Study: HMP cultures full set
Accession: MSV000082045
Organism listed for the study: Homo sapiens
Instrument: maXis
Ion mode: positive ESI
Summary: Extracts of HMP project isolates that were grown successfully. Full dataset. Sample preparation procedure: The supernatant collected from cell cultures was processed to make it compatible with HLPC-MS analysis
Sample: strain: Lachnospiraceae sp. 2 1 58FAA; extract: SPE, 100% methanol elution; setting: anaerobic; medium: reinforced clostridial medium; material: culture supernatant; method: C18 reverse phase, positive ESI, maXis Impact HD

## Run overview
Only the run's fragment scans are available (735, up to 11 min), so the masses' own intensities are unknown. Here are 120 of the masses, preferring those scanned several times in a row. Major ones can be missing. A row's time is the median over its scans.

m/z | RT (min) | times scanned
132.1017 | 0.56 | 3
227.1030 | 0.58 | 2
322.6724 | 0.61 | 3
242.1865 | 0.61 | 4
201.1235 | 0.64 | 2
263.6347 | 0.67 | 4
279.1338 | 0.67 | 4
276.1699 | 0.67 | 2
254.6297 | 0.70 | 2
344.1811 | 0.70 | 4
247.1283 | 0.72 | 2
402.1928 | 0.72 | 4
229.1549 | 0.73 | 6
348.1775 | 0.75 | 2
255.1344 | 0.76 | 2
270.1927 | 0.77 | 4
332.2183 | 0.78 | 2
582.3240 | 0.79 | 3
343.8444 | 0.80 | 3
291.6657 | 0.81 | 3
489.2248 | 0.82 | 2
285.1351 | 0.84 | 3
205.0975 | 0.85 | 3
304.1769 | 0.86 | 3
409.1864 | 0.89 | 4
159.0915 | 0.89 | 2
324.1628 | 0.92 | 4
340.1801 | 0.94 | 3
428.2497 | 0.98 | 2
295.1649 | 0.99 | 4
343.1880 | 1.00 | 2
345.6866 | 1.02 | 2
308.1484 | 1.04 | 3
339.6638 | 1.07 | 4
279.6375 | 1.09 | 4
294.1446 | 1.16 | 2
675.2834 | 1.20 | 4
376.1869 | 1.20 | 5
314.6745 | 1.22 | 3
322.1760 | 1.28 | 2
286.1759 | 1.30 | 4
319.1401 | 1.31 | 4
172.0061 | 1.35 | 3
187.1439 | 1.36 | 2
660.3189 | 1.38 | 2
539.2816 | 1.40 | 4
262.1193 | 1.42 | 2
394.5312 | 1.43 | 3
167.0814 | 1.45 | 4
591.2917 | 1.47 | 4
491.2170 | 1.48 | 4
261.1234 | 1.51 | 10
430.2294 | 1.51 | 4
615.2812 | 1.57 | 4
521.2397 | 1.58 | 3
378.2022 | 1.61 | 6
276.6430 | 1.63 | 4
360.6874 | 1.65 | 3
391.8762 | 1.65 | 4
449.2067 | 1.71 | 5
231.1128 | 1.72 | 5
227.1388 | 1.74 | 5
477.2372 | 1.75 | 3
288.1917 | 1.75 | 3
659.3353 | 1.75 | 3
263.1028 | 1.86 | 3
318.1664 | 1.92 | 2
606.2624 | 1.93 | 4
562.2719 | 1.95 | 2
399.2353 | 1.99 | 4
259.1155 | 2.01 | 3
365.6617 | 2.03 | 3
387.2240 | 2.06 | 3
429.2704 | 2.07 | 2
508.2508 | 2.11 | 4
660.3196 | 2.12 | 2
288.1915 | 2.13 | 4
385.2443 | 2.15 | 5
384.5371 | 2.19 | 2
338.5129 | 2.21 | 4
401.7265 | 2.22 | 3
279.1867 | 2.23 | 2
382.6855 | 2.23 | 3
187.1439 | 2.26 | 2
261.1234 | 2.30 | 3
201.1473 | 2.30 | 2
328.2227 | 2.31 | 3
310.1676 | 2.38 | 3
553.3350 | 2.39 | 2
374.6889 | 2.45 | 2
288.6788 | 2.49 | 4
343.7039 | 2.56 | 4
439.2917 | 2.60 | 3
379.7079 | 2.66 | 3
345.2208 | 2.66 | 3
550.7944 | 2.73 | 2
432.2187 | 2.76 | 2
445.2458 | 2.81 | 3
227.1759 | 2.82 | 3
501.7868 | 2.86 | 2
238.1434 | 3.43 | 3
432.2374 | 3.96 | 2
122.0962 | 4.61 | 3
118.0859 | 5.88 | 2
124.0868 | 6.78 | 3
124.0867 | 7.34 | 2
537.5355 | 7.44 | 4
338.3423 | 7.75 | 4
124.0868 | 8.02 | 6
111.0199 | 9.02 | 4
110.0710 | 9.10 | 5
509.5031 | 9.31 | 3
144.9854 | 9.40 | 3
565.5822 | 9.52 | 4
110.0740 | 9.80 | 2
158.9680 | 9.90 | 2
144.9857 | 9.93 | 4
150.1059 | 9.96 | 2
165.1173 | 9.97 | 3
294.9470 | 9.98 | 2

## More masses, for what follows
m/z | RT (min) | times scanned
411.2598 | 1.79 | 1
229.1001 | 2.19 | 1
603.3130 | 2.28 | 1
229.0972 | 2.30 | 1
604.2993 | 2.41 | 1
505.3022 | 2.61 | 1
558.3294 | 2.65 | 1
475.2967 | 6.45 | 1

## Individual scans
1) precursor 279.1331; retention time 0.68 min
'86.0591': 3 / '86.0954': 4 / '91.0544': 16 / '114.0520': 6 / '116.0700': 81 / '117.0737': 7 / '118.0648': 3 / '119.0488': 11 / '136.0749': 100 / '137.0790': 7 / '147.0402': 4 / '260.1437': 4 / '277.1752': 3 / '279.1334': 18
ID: Formula C14H18N2O4, ion [M+H]+. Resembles tyrosyl-proline (NC(Cc1ccc(O)cc1)C(=O)N1CCCC1C(=O)O) but not peak for peak; possibly an isomer. Compound class: Organic acids and derivatives > Carboxylic acids and derivatives.

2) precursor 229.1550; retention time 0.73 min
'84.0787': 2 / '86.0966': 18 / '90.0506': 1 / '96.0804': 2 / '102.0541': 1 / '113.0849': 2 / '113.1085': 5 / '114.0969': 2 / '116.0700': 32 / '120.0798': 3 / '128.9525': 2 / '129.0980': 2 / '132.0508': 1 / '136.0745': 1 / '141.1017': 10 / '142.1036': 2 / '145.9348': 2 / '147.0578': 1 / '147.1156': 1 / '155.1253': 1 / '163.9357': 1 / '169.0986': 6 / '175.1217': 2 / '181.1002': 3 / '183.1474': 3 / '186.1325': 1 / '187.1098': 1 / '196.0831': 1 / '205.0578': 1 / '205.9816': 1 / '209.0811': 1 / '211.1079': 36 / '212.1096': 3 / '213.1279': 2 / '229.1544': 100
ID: Ion C11H21N2O3+, likely [M+H]+ of C11H20N2O3; structure open. Confidence 0.92.

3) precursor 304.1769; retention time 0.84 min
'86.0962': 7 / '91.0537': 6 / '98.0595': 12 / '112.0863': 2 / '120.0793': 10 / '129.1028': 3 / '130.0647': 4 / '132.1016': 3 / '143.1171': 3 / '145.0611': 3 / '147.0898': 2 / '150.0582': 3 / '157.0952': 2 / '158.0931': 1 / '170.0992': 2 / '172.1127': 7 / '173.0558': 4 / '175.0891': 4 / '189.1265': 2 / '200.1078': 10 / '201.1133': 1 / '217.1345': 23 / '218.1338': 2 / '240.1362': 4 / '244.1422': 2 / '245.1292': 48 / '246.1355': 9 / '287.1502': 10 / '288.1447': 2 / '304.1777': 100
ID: [M+H]+ of C15H21N5O2; probably N=C(N)NCCCC1NC(=O)C(Cc2ccccc2)NC1=O or a near isomer. Confidence 0.73. Likely class: Carboxylic acids and derivatives.

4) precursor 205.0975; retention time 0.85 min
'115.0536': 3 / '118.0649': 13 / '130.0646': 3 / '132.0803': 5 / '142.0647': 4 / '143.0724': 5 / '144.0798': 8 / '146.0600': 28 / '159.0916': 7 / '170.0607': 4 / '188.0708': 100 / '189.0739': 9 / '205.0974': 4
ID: C11H12N2O2, seen as [M+H]+. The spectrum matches Tryptophan, NC(Cc1c[nH]c2ccccc12)C(=O)O (MSI level 2). Alternative with the same formula: O=C(O)CNCc1c[nH]c2ccccc12.

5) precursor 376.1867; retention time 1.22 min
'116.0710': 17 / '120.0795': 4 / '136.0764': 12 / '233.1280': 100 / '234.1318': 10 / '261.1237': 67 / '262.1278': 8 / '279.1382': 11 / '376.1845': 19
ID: [M+H]+ of C19H25N3O5; probably Pro-Tyr-Pro, O=C(NC(Cc1ccc(O)cc1)C(=O)N1CCCC1C(=O)O)C1CCCN1 or a near isomer. Confidence 0.73.

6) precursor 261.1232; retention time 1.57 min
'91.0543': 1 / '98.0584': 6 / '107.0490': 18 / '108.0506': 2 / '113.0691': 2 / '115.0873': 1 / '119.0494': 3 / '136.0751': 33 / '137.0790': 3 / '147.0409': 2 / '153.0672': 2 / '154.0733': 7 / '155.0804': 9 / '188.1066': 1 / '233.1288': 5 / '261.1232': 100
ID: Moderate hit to cyclo(tyrosyl-prolyl), O=C1C(Cc2ccc(O)cc2)N=C(O)C2CCCN12; C14H16N2O3 as [M+H]+. The formula is firmer than the structure.

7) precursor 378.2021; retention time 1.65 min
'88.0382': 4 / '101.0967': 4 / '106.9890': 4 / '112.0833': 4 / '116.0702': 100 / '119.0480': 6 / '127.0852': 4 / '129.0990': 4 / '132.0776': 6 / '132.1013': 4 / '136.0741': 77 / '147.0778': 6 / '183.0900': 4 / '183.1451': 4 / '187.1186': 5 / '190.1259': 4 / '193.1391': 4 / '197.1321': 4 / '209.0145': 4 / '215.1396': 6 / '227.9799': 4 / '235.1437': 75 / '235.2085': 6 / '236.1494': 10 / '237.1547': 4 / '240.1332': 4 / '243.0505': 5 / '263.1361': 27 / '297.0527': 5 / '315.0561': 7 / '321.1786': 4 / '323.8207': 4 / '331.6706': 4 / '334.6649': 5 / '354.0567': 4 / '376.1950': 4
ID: Ion C19H28N3O5+, likely [M+H]+ of C19H27N3O5; structure open. Confidence 0.95.
Chance of each structure for C19H27N3O5 [M+H]+:
- Tyr-Val-Pro, CC(C)C(NC(=O)C(N)Cc1ccc(O)cc1)C(=O)N1CCCC1C(=O)O 0.47
- Val-Tyr-Pro, CC(C)C(N)C(=O)NC(Cc1ccc(O)cc1)C(=O)N1CCCC1C(=O)O 0.12
- none of these 0.41

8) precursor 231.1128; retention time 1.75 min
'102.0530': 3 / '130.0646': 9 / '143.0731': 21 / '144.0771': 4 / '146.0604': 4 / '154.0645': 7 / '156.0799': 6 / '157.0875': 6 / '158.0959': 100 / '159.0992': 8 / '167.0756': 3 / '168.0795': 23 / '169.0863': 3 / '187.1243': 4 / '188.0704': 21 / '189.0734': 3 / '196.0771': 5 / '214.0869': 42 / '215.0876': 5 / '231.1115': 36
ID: Neutral formula C13H14N2O2 ([M+H]+); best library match Tetrahydroharman-3-carboxylic acid, SMILES CC1NC(C(=O)O)Cc2c1[nH]c1ccccc21.

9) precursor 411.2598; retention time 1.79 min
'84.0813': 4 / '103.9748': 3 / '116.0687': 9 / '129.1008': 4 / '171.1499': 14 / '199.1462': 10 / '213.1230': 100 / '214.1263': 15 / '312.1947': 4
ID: [M+H]+ of C20H34N4O5; probably CC(C)C(N)C(=O)NC(C(=O)N1CCCC1C(=O)N1CCCC1C(=O)O)C(C)C or a near isomer. Confidence 0.75.

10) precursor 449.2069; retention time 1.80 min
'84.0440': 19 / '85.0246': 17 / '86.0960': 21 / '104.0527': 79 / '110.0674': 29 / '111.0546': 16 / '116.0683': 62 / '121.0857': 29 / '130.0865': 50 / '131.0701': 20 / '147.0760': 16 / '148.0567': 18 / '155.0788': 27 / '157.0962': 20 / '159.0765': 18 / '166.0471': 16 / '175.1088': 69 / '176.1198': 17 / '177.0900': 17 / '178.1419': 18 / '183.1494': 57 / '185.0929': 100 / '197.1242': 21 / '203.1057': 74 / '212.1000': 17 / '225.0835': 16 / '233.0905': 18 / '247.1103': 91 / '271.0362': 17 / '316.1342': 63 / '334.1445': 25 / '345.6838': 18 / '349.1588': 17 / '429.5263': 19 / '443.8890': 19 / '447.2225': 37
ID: Ion C18H33N4O7S+, likely [M+H]+ of C18H32N4O7S; structure open. Confidence 0.91.
Chance of each structure for C18H32N4O7S [M+H]+:
- CSCCC(NC(=O)C(NC(=O)C(N)C(C)O)C(C)O)C(=O)N1CCCC1C(=O)O 0.54
- none of these 0.46

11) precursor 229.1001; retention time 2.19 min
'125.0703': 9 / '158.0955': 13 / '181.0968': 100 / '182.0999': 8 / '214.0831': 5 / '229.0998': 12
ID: [M+H]+ of C10H16N2O2S; a weak lead is cyclo(methionylpropyl), CSCCC1NC(=O)C2CCCN2C1=O or something close to it. Confidence 0.64.

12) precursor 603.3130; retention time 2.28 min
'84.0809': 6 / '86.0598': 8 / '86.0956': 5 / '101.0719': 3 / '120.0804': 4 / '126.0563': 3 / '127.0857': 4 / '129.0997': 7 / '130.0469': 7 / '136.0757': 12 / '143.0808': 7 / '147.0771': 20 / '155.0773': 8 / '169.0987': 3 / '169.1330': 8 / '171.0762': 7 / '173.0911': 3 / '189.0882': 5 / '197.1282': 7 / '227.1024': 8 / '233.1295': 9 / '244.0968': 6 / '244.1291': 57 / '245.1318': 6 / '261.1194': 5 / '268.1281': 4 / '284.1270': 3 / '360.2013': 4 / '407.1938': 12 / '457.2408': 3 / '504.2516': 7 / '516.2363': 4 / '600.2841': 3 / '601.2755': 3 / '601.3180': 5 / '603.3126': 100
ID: [M+H]+ of C29H42N6O8; probably CC(C)C(N)C(=O)N1CCCC1C(=O)NC(Cc1ccc(O)cc1)C(=O)N1CCCC1C(=O)NC(CCC(N)=O)C(=O)O or a near isomer. Confidence 0.73.

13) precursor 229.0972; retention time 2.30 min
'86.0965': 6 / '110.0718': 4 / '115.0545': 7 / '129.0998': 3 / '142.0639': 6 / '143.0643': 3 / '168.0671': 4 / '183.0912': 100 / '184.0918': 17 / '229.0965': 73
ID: Likely CC1=NC(C(=O)O)Cc2c1[nH]c1ccccc21 (C13H12N2O2, [M+H]+). Confidence 0.70.
Chance of each structure for C13H12N2O2 [M+H]+:
- CC1=NC(C(=O)O)Cc2c1[nH]c1ccccc21 0.70
- none of these 0.30

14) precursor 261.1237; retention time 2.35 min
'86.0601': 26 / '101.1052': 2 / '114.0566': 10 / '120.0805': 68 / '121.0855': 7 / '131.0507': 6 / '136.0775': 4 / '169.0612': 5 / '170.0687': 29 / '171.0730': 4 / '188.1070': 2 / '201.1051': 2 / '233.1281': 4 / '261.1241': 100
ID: [M+H]+ of C14H16N2O3. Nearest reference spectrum cyclo(Phe-4-Hyp), O=C1NC(Cc2ccccc2)C(=O)N2CC(O)CC12; the fit is partial, so an isomer is as likely. (Organic acids and derivatives / Carboxylic acids and derivatives)

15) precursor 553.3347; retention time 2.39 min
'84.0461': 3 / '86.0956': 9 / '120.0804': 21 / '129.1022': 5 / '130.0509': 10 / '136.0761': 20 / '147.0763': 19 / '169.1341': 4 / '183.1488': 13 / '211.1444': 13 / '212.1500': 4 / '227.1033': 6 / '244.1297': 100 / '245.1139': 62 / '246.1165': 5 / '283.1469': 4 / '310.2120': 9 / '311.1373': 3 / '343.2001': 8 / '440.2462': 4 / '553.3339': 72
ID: [M+H]+ of C26H44N6O7; a weak lead is CC(C)CC(N)C(=O)N1CCCC1C(=O)NC(C(=O)N1CCCC1C(=O)NC(CCC(N)=O)C(=O)O)C(C)C or something close to it. Confidence 0.58.

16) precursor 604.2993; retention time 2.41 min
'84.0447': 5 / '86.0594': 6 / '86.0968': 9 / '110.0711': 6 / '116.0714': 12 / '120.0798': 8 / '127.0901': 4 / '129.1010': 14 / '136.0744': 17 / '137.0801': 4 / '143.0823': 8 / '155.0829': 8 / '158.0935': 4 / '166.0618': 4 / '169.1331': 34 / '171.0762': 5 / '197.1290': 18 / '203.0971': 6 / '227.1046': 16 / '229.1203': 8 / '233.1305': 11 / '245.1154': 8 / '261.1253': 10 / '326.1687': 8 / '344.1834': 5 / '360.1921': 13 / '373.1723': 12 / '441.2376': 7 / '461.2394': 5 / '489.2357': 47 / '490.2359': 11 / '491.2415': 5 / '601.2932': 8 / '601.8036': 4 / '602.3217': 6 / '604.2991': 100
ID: [M+H]+ of C29H41N5O9; a weak lead is beta-casochemotide-1, CC(C)C(NC(=O)C1CCCN1C(=O)C(N)Cc1ccc(O)cc1)C(=O)NC(CCC(=O)O)C(=O)N1CCCC1C(=O)O or something close to it. Confidence 0.52. Likely class: Polypeptides.

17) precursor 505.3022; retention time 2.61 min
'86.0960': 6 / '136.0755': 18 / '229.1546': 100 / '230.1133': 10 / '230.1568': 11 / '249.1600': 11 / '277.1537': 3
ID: [M+H]+ of C26H40N4O6; a weak lead is CCC(C)C(NC(=O)C1CCCN1C(=O)C(NC(=O)C(N)Cc1ccc(O)cc1)C(C)CC)C(=O)O or something close to it. Confidence 0.53. Likely class: Polypeptides.
Chance of each structure for C26H40N4O6 [M+H]+:
- CCC(C)C(NC(=O)C1CCCN1C(=O)C(NC(=O)C(N)Cc1ccc(O)cc1)C(C)CC)C(=O)O 0.38
- CCC(C)C(NC(=O)C1CCCN1C(=O)C(CC(C)C)NC(=O)C(N)Cc1ccc(O)cc1)C(=O)O (in silico) 0.03
- CCC(C)C(NC(=O)C(N)Cc1ccc(O)cc1)C(=O)N1CCCC1C(=O)NC(CC(C)C)C(=O)O (in silico) 0.03
- none of these 0.56

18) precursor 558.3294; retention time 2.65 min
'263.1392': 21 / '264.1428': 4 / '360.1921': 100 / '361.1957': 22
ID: [M+H]+ of C29H43N5O6; probably CC(C)C(N)C(=O)NC(C(=O)N1CCCC1C(=O)N1CCCC1C(=O)NC(Cc1ccccc1)C(=O)O)C(C)C or a near isomer. Confidence 0.78. Likely class: Polypeptides.

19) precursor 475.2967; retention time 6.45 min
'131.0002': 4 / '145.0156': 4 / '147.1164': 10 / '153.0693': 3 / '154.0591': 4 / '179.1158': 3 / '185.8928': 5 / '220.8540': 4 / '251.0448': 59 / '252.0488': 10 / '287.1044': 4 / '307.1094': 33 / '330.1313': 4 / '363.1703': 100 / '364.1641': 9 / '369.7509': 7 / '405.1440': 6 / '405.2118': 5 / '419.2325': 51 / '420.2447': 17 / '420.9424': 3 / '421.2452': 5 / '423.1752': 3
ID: [M+H]+ of C28H43O4P; best candidate, uncertain: bis(2,4-ditert-butylphenyl) hydrogen phosphate, CC(C)(C)c1ccc(OP(=O)(O)Oc2ccc(C(C)(C)C)cc2C(C)(C)C)c(C(C)(C)C)c1. Confidence 0.55. Likely class: Organic phosphoric acids and derivatives.
Chance of each structure for C28H43O4P [M+H]+:
- bis(2,4-ditert-butylphenyl) hydrogen phosphate, CC(C)(C)c1ccc(OP(=O)(O)Oc2ccc(C(C)(C)C)cc2C(C)(C)C)c(C(C)(C)C)c1 0.55
- none of these 0.45

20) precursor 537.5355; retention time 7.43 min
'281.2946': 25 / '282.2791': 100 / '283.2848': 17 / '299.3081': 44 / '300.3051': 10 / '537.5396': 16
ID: [M+H]+ of C34H68N2O2; a weak lead is N-[2-(hexadecanoylamino)ethyl]hexadecanamide, CCCCCCCCCCCCCCCC(=O)NCCNC(=O)CCCCCCCCCCCCCCC or something close to it. Confidence 0.67. Likely class: Fatty Acyls.

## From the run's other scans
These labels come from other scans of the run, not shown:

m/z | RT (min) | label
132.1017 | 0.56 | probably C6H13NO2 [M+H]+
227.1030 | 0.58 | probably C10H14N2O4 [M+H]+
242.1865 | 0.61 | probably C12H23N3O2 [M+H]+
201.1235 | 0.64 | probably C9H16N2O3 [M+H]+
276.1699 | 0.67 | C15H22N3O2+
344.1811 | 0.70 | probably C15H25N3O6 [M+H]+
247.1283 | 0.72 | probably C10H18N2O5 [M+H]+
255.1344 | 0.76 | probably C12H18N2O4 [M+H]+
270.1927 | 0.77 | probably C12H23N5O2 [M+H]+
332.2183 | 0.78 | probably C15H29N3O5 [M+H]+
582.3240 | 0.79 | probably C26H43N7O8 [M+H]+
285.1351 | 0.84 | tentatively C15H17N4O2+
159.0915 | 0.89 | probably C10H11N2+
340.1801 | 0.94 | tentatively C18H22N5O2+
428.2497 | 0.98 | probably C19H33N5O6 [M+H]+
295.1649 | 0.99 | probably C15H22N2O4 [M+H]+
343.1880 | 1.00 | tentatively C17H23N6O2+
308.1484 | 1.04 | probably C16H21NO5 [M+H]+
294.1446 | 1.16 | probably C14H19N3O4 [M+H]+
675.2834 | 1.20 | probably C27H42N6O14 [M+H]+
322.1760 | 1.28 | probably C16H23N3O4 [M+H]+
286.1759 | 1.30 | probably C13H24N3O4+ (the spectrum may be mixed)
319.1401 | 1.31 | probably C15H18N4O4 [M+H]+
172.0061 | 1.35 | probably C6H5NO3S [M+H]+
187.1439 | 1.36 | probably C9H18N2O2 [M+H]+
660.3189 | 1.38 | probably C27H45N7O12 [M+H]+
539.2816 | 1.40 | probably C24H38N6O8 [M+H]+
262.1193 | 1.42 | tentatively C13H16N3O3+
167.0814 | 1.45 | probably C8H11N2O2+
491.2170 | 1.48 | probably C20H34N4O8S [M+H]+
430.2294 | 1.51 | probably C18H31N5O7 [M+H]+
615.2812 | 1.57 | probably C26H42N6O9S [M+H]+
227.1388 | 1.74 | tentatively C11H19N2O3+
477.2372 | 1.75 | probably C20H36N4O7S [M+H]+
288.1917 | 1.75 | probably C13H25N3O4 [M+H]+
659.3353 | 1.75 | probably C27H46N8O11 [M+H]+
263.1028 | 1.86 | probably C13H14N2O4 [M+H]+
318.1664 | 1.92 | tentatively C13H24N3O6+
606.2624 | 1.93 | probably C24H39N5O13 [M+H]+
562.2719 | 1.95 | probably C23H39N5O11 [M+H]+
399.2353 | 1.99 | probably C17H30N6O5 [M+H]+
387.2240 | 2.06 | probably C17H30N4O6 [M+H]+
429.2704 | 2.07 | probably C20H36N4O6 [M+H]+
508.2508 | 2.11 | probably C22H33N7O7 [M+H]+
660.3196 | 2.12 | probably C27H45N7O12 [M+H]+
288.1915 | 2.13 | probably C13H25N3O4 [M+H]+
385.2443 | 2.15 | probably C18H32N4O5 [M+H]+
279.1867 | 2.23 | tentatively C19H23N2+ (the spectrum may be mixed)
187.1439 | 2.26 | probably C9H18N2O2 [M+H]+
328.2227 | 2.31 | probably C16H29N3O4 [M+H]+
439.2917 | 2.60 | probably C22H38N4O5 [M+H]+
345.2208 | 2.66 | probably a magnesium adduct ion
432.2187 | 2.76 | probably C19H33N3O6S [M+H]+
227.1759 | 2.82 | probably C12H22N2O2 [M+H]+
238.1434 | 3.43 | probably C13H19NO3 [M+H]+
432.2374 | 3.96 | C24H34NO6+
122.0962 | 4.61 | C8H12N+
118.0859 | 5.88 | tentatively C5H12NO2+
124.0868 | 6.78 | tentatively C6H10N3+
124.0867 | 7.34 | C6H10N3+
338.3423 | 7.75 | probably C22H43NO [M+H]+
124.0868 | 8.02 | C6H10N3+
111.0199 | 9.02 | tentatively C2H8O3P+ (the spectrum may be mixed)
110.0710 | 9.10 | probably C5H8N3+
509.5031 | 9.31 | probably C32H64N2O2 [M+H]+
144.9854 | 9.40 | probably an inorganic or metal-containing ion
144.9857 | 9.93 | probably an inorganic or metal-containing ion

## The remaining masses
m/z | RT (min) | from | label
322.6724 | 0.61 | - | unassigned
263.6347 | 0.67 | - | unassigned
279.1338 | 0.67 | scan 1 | tentatively tyrosyl-proline or an isomer, C14H18N2O4 [M+H]+
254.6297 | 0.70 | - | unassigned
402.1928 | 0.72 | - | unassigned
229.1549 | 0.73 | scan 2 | probably C11H20N2O3 [M+H]+
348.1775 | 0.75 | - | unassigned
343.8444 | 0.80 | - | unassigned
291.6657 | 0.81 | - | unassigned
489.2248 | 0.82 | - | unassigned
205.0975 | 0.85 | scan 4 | putatively Tryptophan or an isomer, C11H12N2O2 [M+H]+
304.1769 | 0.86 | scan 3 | likely N=C(N)NCCCC1NC(=O)C(Cc2ccccc2)NC1=O or an isomer, C15H21N5O2 [M+H]+
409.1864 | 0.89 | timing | probably [2M+H]+ of the molecule that gives 205.0975 (putatively Tryptophan or an isomer)
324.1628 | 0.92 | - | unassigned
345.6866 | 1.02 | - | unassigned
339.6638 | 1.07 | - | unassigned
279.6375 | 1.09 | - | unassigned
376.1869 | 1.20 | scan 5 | likely Pro-Tyr-Pro or an isomer, C19H25N3O5 [M+H]+
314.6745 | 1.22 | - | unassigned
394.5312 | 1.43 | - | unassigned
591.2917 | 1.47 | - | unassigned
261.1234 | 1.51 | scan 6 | tentatively cyclo(tyrosyl-prolyl) or an isomer, C14H16N2O3 [M+H]+
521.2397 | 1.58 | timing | probably [2M+H]+ of the molecule that gives 261.1234 (tentatively cyclo(tyrosyl-prolyl) or an isomer)
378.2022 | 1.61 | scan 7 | probably C19H27N3O5 [M+H]+
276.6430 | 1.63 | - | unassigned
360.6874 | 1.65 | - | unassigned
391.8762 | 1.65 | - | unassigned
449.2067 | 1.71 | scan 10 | probably C18H32N4O7S [M+H]+
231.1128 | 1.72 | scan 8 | putatively Tetrahydroharman-3-carboxylic acid, C13H14N2O2 [M+H]+
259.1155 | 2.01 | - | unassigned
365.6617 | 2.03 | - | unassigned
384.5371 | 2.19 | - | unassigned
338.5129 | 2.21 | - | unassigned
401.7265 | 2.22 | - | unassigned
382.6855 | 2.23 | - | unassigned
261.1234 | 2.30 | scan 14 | tentatively cyclo(Phe-4-Hyp) or an isomer, C14H16N2O3 [M+H]+
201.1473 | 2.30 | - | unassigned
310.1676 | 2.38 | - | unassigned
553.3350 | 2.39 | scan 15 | tentatively CC(C)CC(N)C(=O)N1CCCC1C(=O)NC(C(=O)N1CCCC1C(=O)NC(CCC(N)=O)C(=O)O)C(C)C or an isomer, C26H44N6O7 [M+H]+
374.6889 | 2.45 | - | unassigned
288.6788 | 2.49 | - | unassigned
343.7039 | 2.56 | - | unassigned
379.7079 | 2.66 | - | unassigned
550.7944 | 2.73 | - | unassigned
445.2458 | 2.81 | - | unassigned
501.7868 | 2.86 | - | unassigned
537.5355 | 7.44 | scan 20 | tentatively N-[2-(hexadecanoylamino)ethyl]hexadecanamide or an isomer, C34H68N2O2 [M+H]+, usually a lab contaminant
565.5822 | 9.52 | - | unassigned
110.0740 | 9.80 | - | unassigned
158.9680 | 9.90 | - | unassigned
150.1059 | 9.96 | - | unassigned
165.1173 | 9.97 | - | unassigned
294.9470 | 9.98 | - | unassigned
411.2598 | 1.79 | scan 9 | likely CC(C)C(N)C(=O)NC(C(=O)N1CCCC1C(=O)N1CCCC1C(=O)O)C(C)C or an isomer, C20H34N4O5 [M+H]+
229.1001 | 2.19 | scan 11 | tentatively cyclo(methionylpropyl) or an isomer, C10H16N2O2S [M+H]+
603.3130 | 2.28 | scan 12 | likely CC(C)C(N)C(=O)N1CCCC1C(=O)NC(Cc1ccc(O)cc1)C(=O)N1CCCC1C(=O)NC(CCC(N)=O)C(=O)O or an isomer, C29H42N6O8 [M+H]+
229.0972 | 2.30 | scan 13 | likely CC1=NC(C(=O)O)Cc2c1[nH]c1ccccc21, C13H12N2O2 [M+H]+
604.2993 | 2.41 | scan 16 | tentatively beta-casochemotide-1 or an isomer, C29H41N5O9 [M+H]+
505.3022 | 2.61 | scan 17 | tentatively CCC(C)C(NC(=O)C1CCCN1C(=O)C(NC(=O)C(N)Cc1ccc(O)cc1)C(C)CC)C(=O)O or an isomer, C26H40N4O6 [M+H]+
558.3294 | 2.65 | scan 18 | likely CC(C)C(N)C(=O)NC(C(=O)N1CCCC1C(=O)N1CCCC1C(=O)NC(Cc1ccccc1)C(=O)O)C(C)C or an isomer, C29H43N5O6 [M+H]+
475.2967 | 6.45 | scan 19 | tentatively bis(2,4-ditert-butylphenyl) hydrogen phosphate, C28H43O4P [M+H]+, usually a lab contaminant

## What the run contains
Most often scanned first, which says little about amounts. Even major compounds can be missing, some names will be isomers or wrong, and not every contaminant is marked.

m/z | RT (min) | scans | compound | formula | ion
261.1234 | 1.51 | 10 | tentatively cyclo(tyrosyl-prolyl) or an isomer | C14H16N2O3 | [M+H]+
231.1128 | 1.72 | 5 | putatively Tetrahydroharman-3-carboxylic acid | C13H14N2O2 | [M+H]+
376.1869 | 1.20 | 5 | likely Pro-Tyr-Pro or an isomer | C19H25N3O5 | [M+H]+
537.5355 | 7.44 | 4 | tentatively N-[2-(hexadecanoylamino)ethyl]hexadecanamide or an isomer, usually a lab contaminant | C34H68N2O2 | [M+H]+
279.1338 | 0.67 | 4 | tentatively tyrosyl-proline or an isomer | C14H18N2O4 | [M+H]+
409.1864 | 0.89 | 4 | putatively Tryptophan or an isomer | C11H12N2O2 | probably [2M+H]+
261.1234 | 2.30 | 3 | tentatively cyclo(Phe-4-Hyp) or an isomer | C14H16N2O3 | [M+H]+
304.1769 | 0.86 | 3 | likely N=C(N)NCCCC1NC(=O)C(Cc2ccccc2)NC1=O or an isomer | C15H21N5O2 | [M+H]+
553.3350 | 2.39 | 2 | tentatively CC(C)CC(N)C(=O)N1CCCC1C(=O)NC(C(=O)N1CCCC1C(=O)NC(CCC(N)=O)C(=O)O)C(C)C or an isomer | C26H44N6O7 | [M+H]+
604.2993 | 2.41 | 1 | tentatively beta-casochemotide-1 or an isomer | C29H41N5O9 | [M+H]+
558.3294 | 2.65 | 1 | likely CC(C)C(N)C(=O)NC(C(=O)N1CCCC1C(=O)N1CCCC1C(=O)NC(Cc1ccccc1)C(=O)O)C(C)C or an isomer | C29H43N5O6 | [M+H]+
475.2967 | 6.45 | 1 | tentatively bis(2,4-ditert-butylphenyl) hydrogen phosphate, usually a lab contaminant | C28H43O4P | [M+H]+
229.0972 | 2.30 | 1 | likely CC1=NC(C(=O)O)Cc2c1[nH]c1ccccc21 | C13H12N2O2 | [M+H]+
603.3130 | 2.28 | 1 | likely CC(C)C(N)C(=O)N1CCCC1C(=O)NC(Cc1ccc(O)cc1)C(=O)N1CCCC1C(=O)NC(CCC(N)=O)C(=O)O or an isomer | C29H42N6O8 | [M+H]+
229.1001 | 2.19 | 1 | tentatively cyclo(methionylpropyl) or an isomer | C10H16N2O2S | [M+H]+
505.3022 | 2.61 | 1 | tentatively CCC(C)C(NC(=O)C1CCCN1C(=O)C(NC(=O)C(N)Cc1ccc(O)cc1)C(C)CC)C(=O)O or an isomer | C26H40N4O6 | [M+H]+
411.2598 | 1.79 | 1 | likely CC(C)C(N)C(=O)NC(C(=O)N1CCCC1C(=O)N1CCCC1C(=O)O)C(C)C or an isomer | C20H34N4O5 | [M+H]+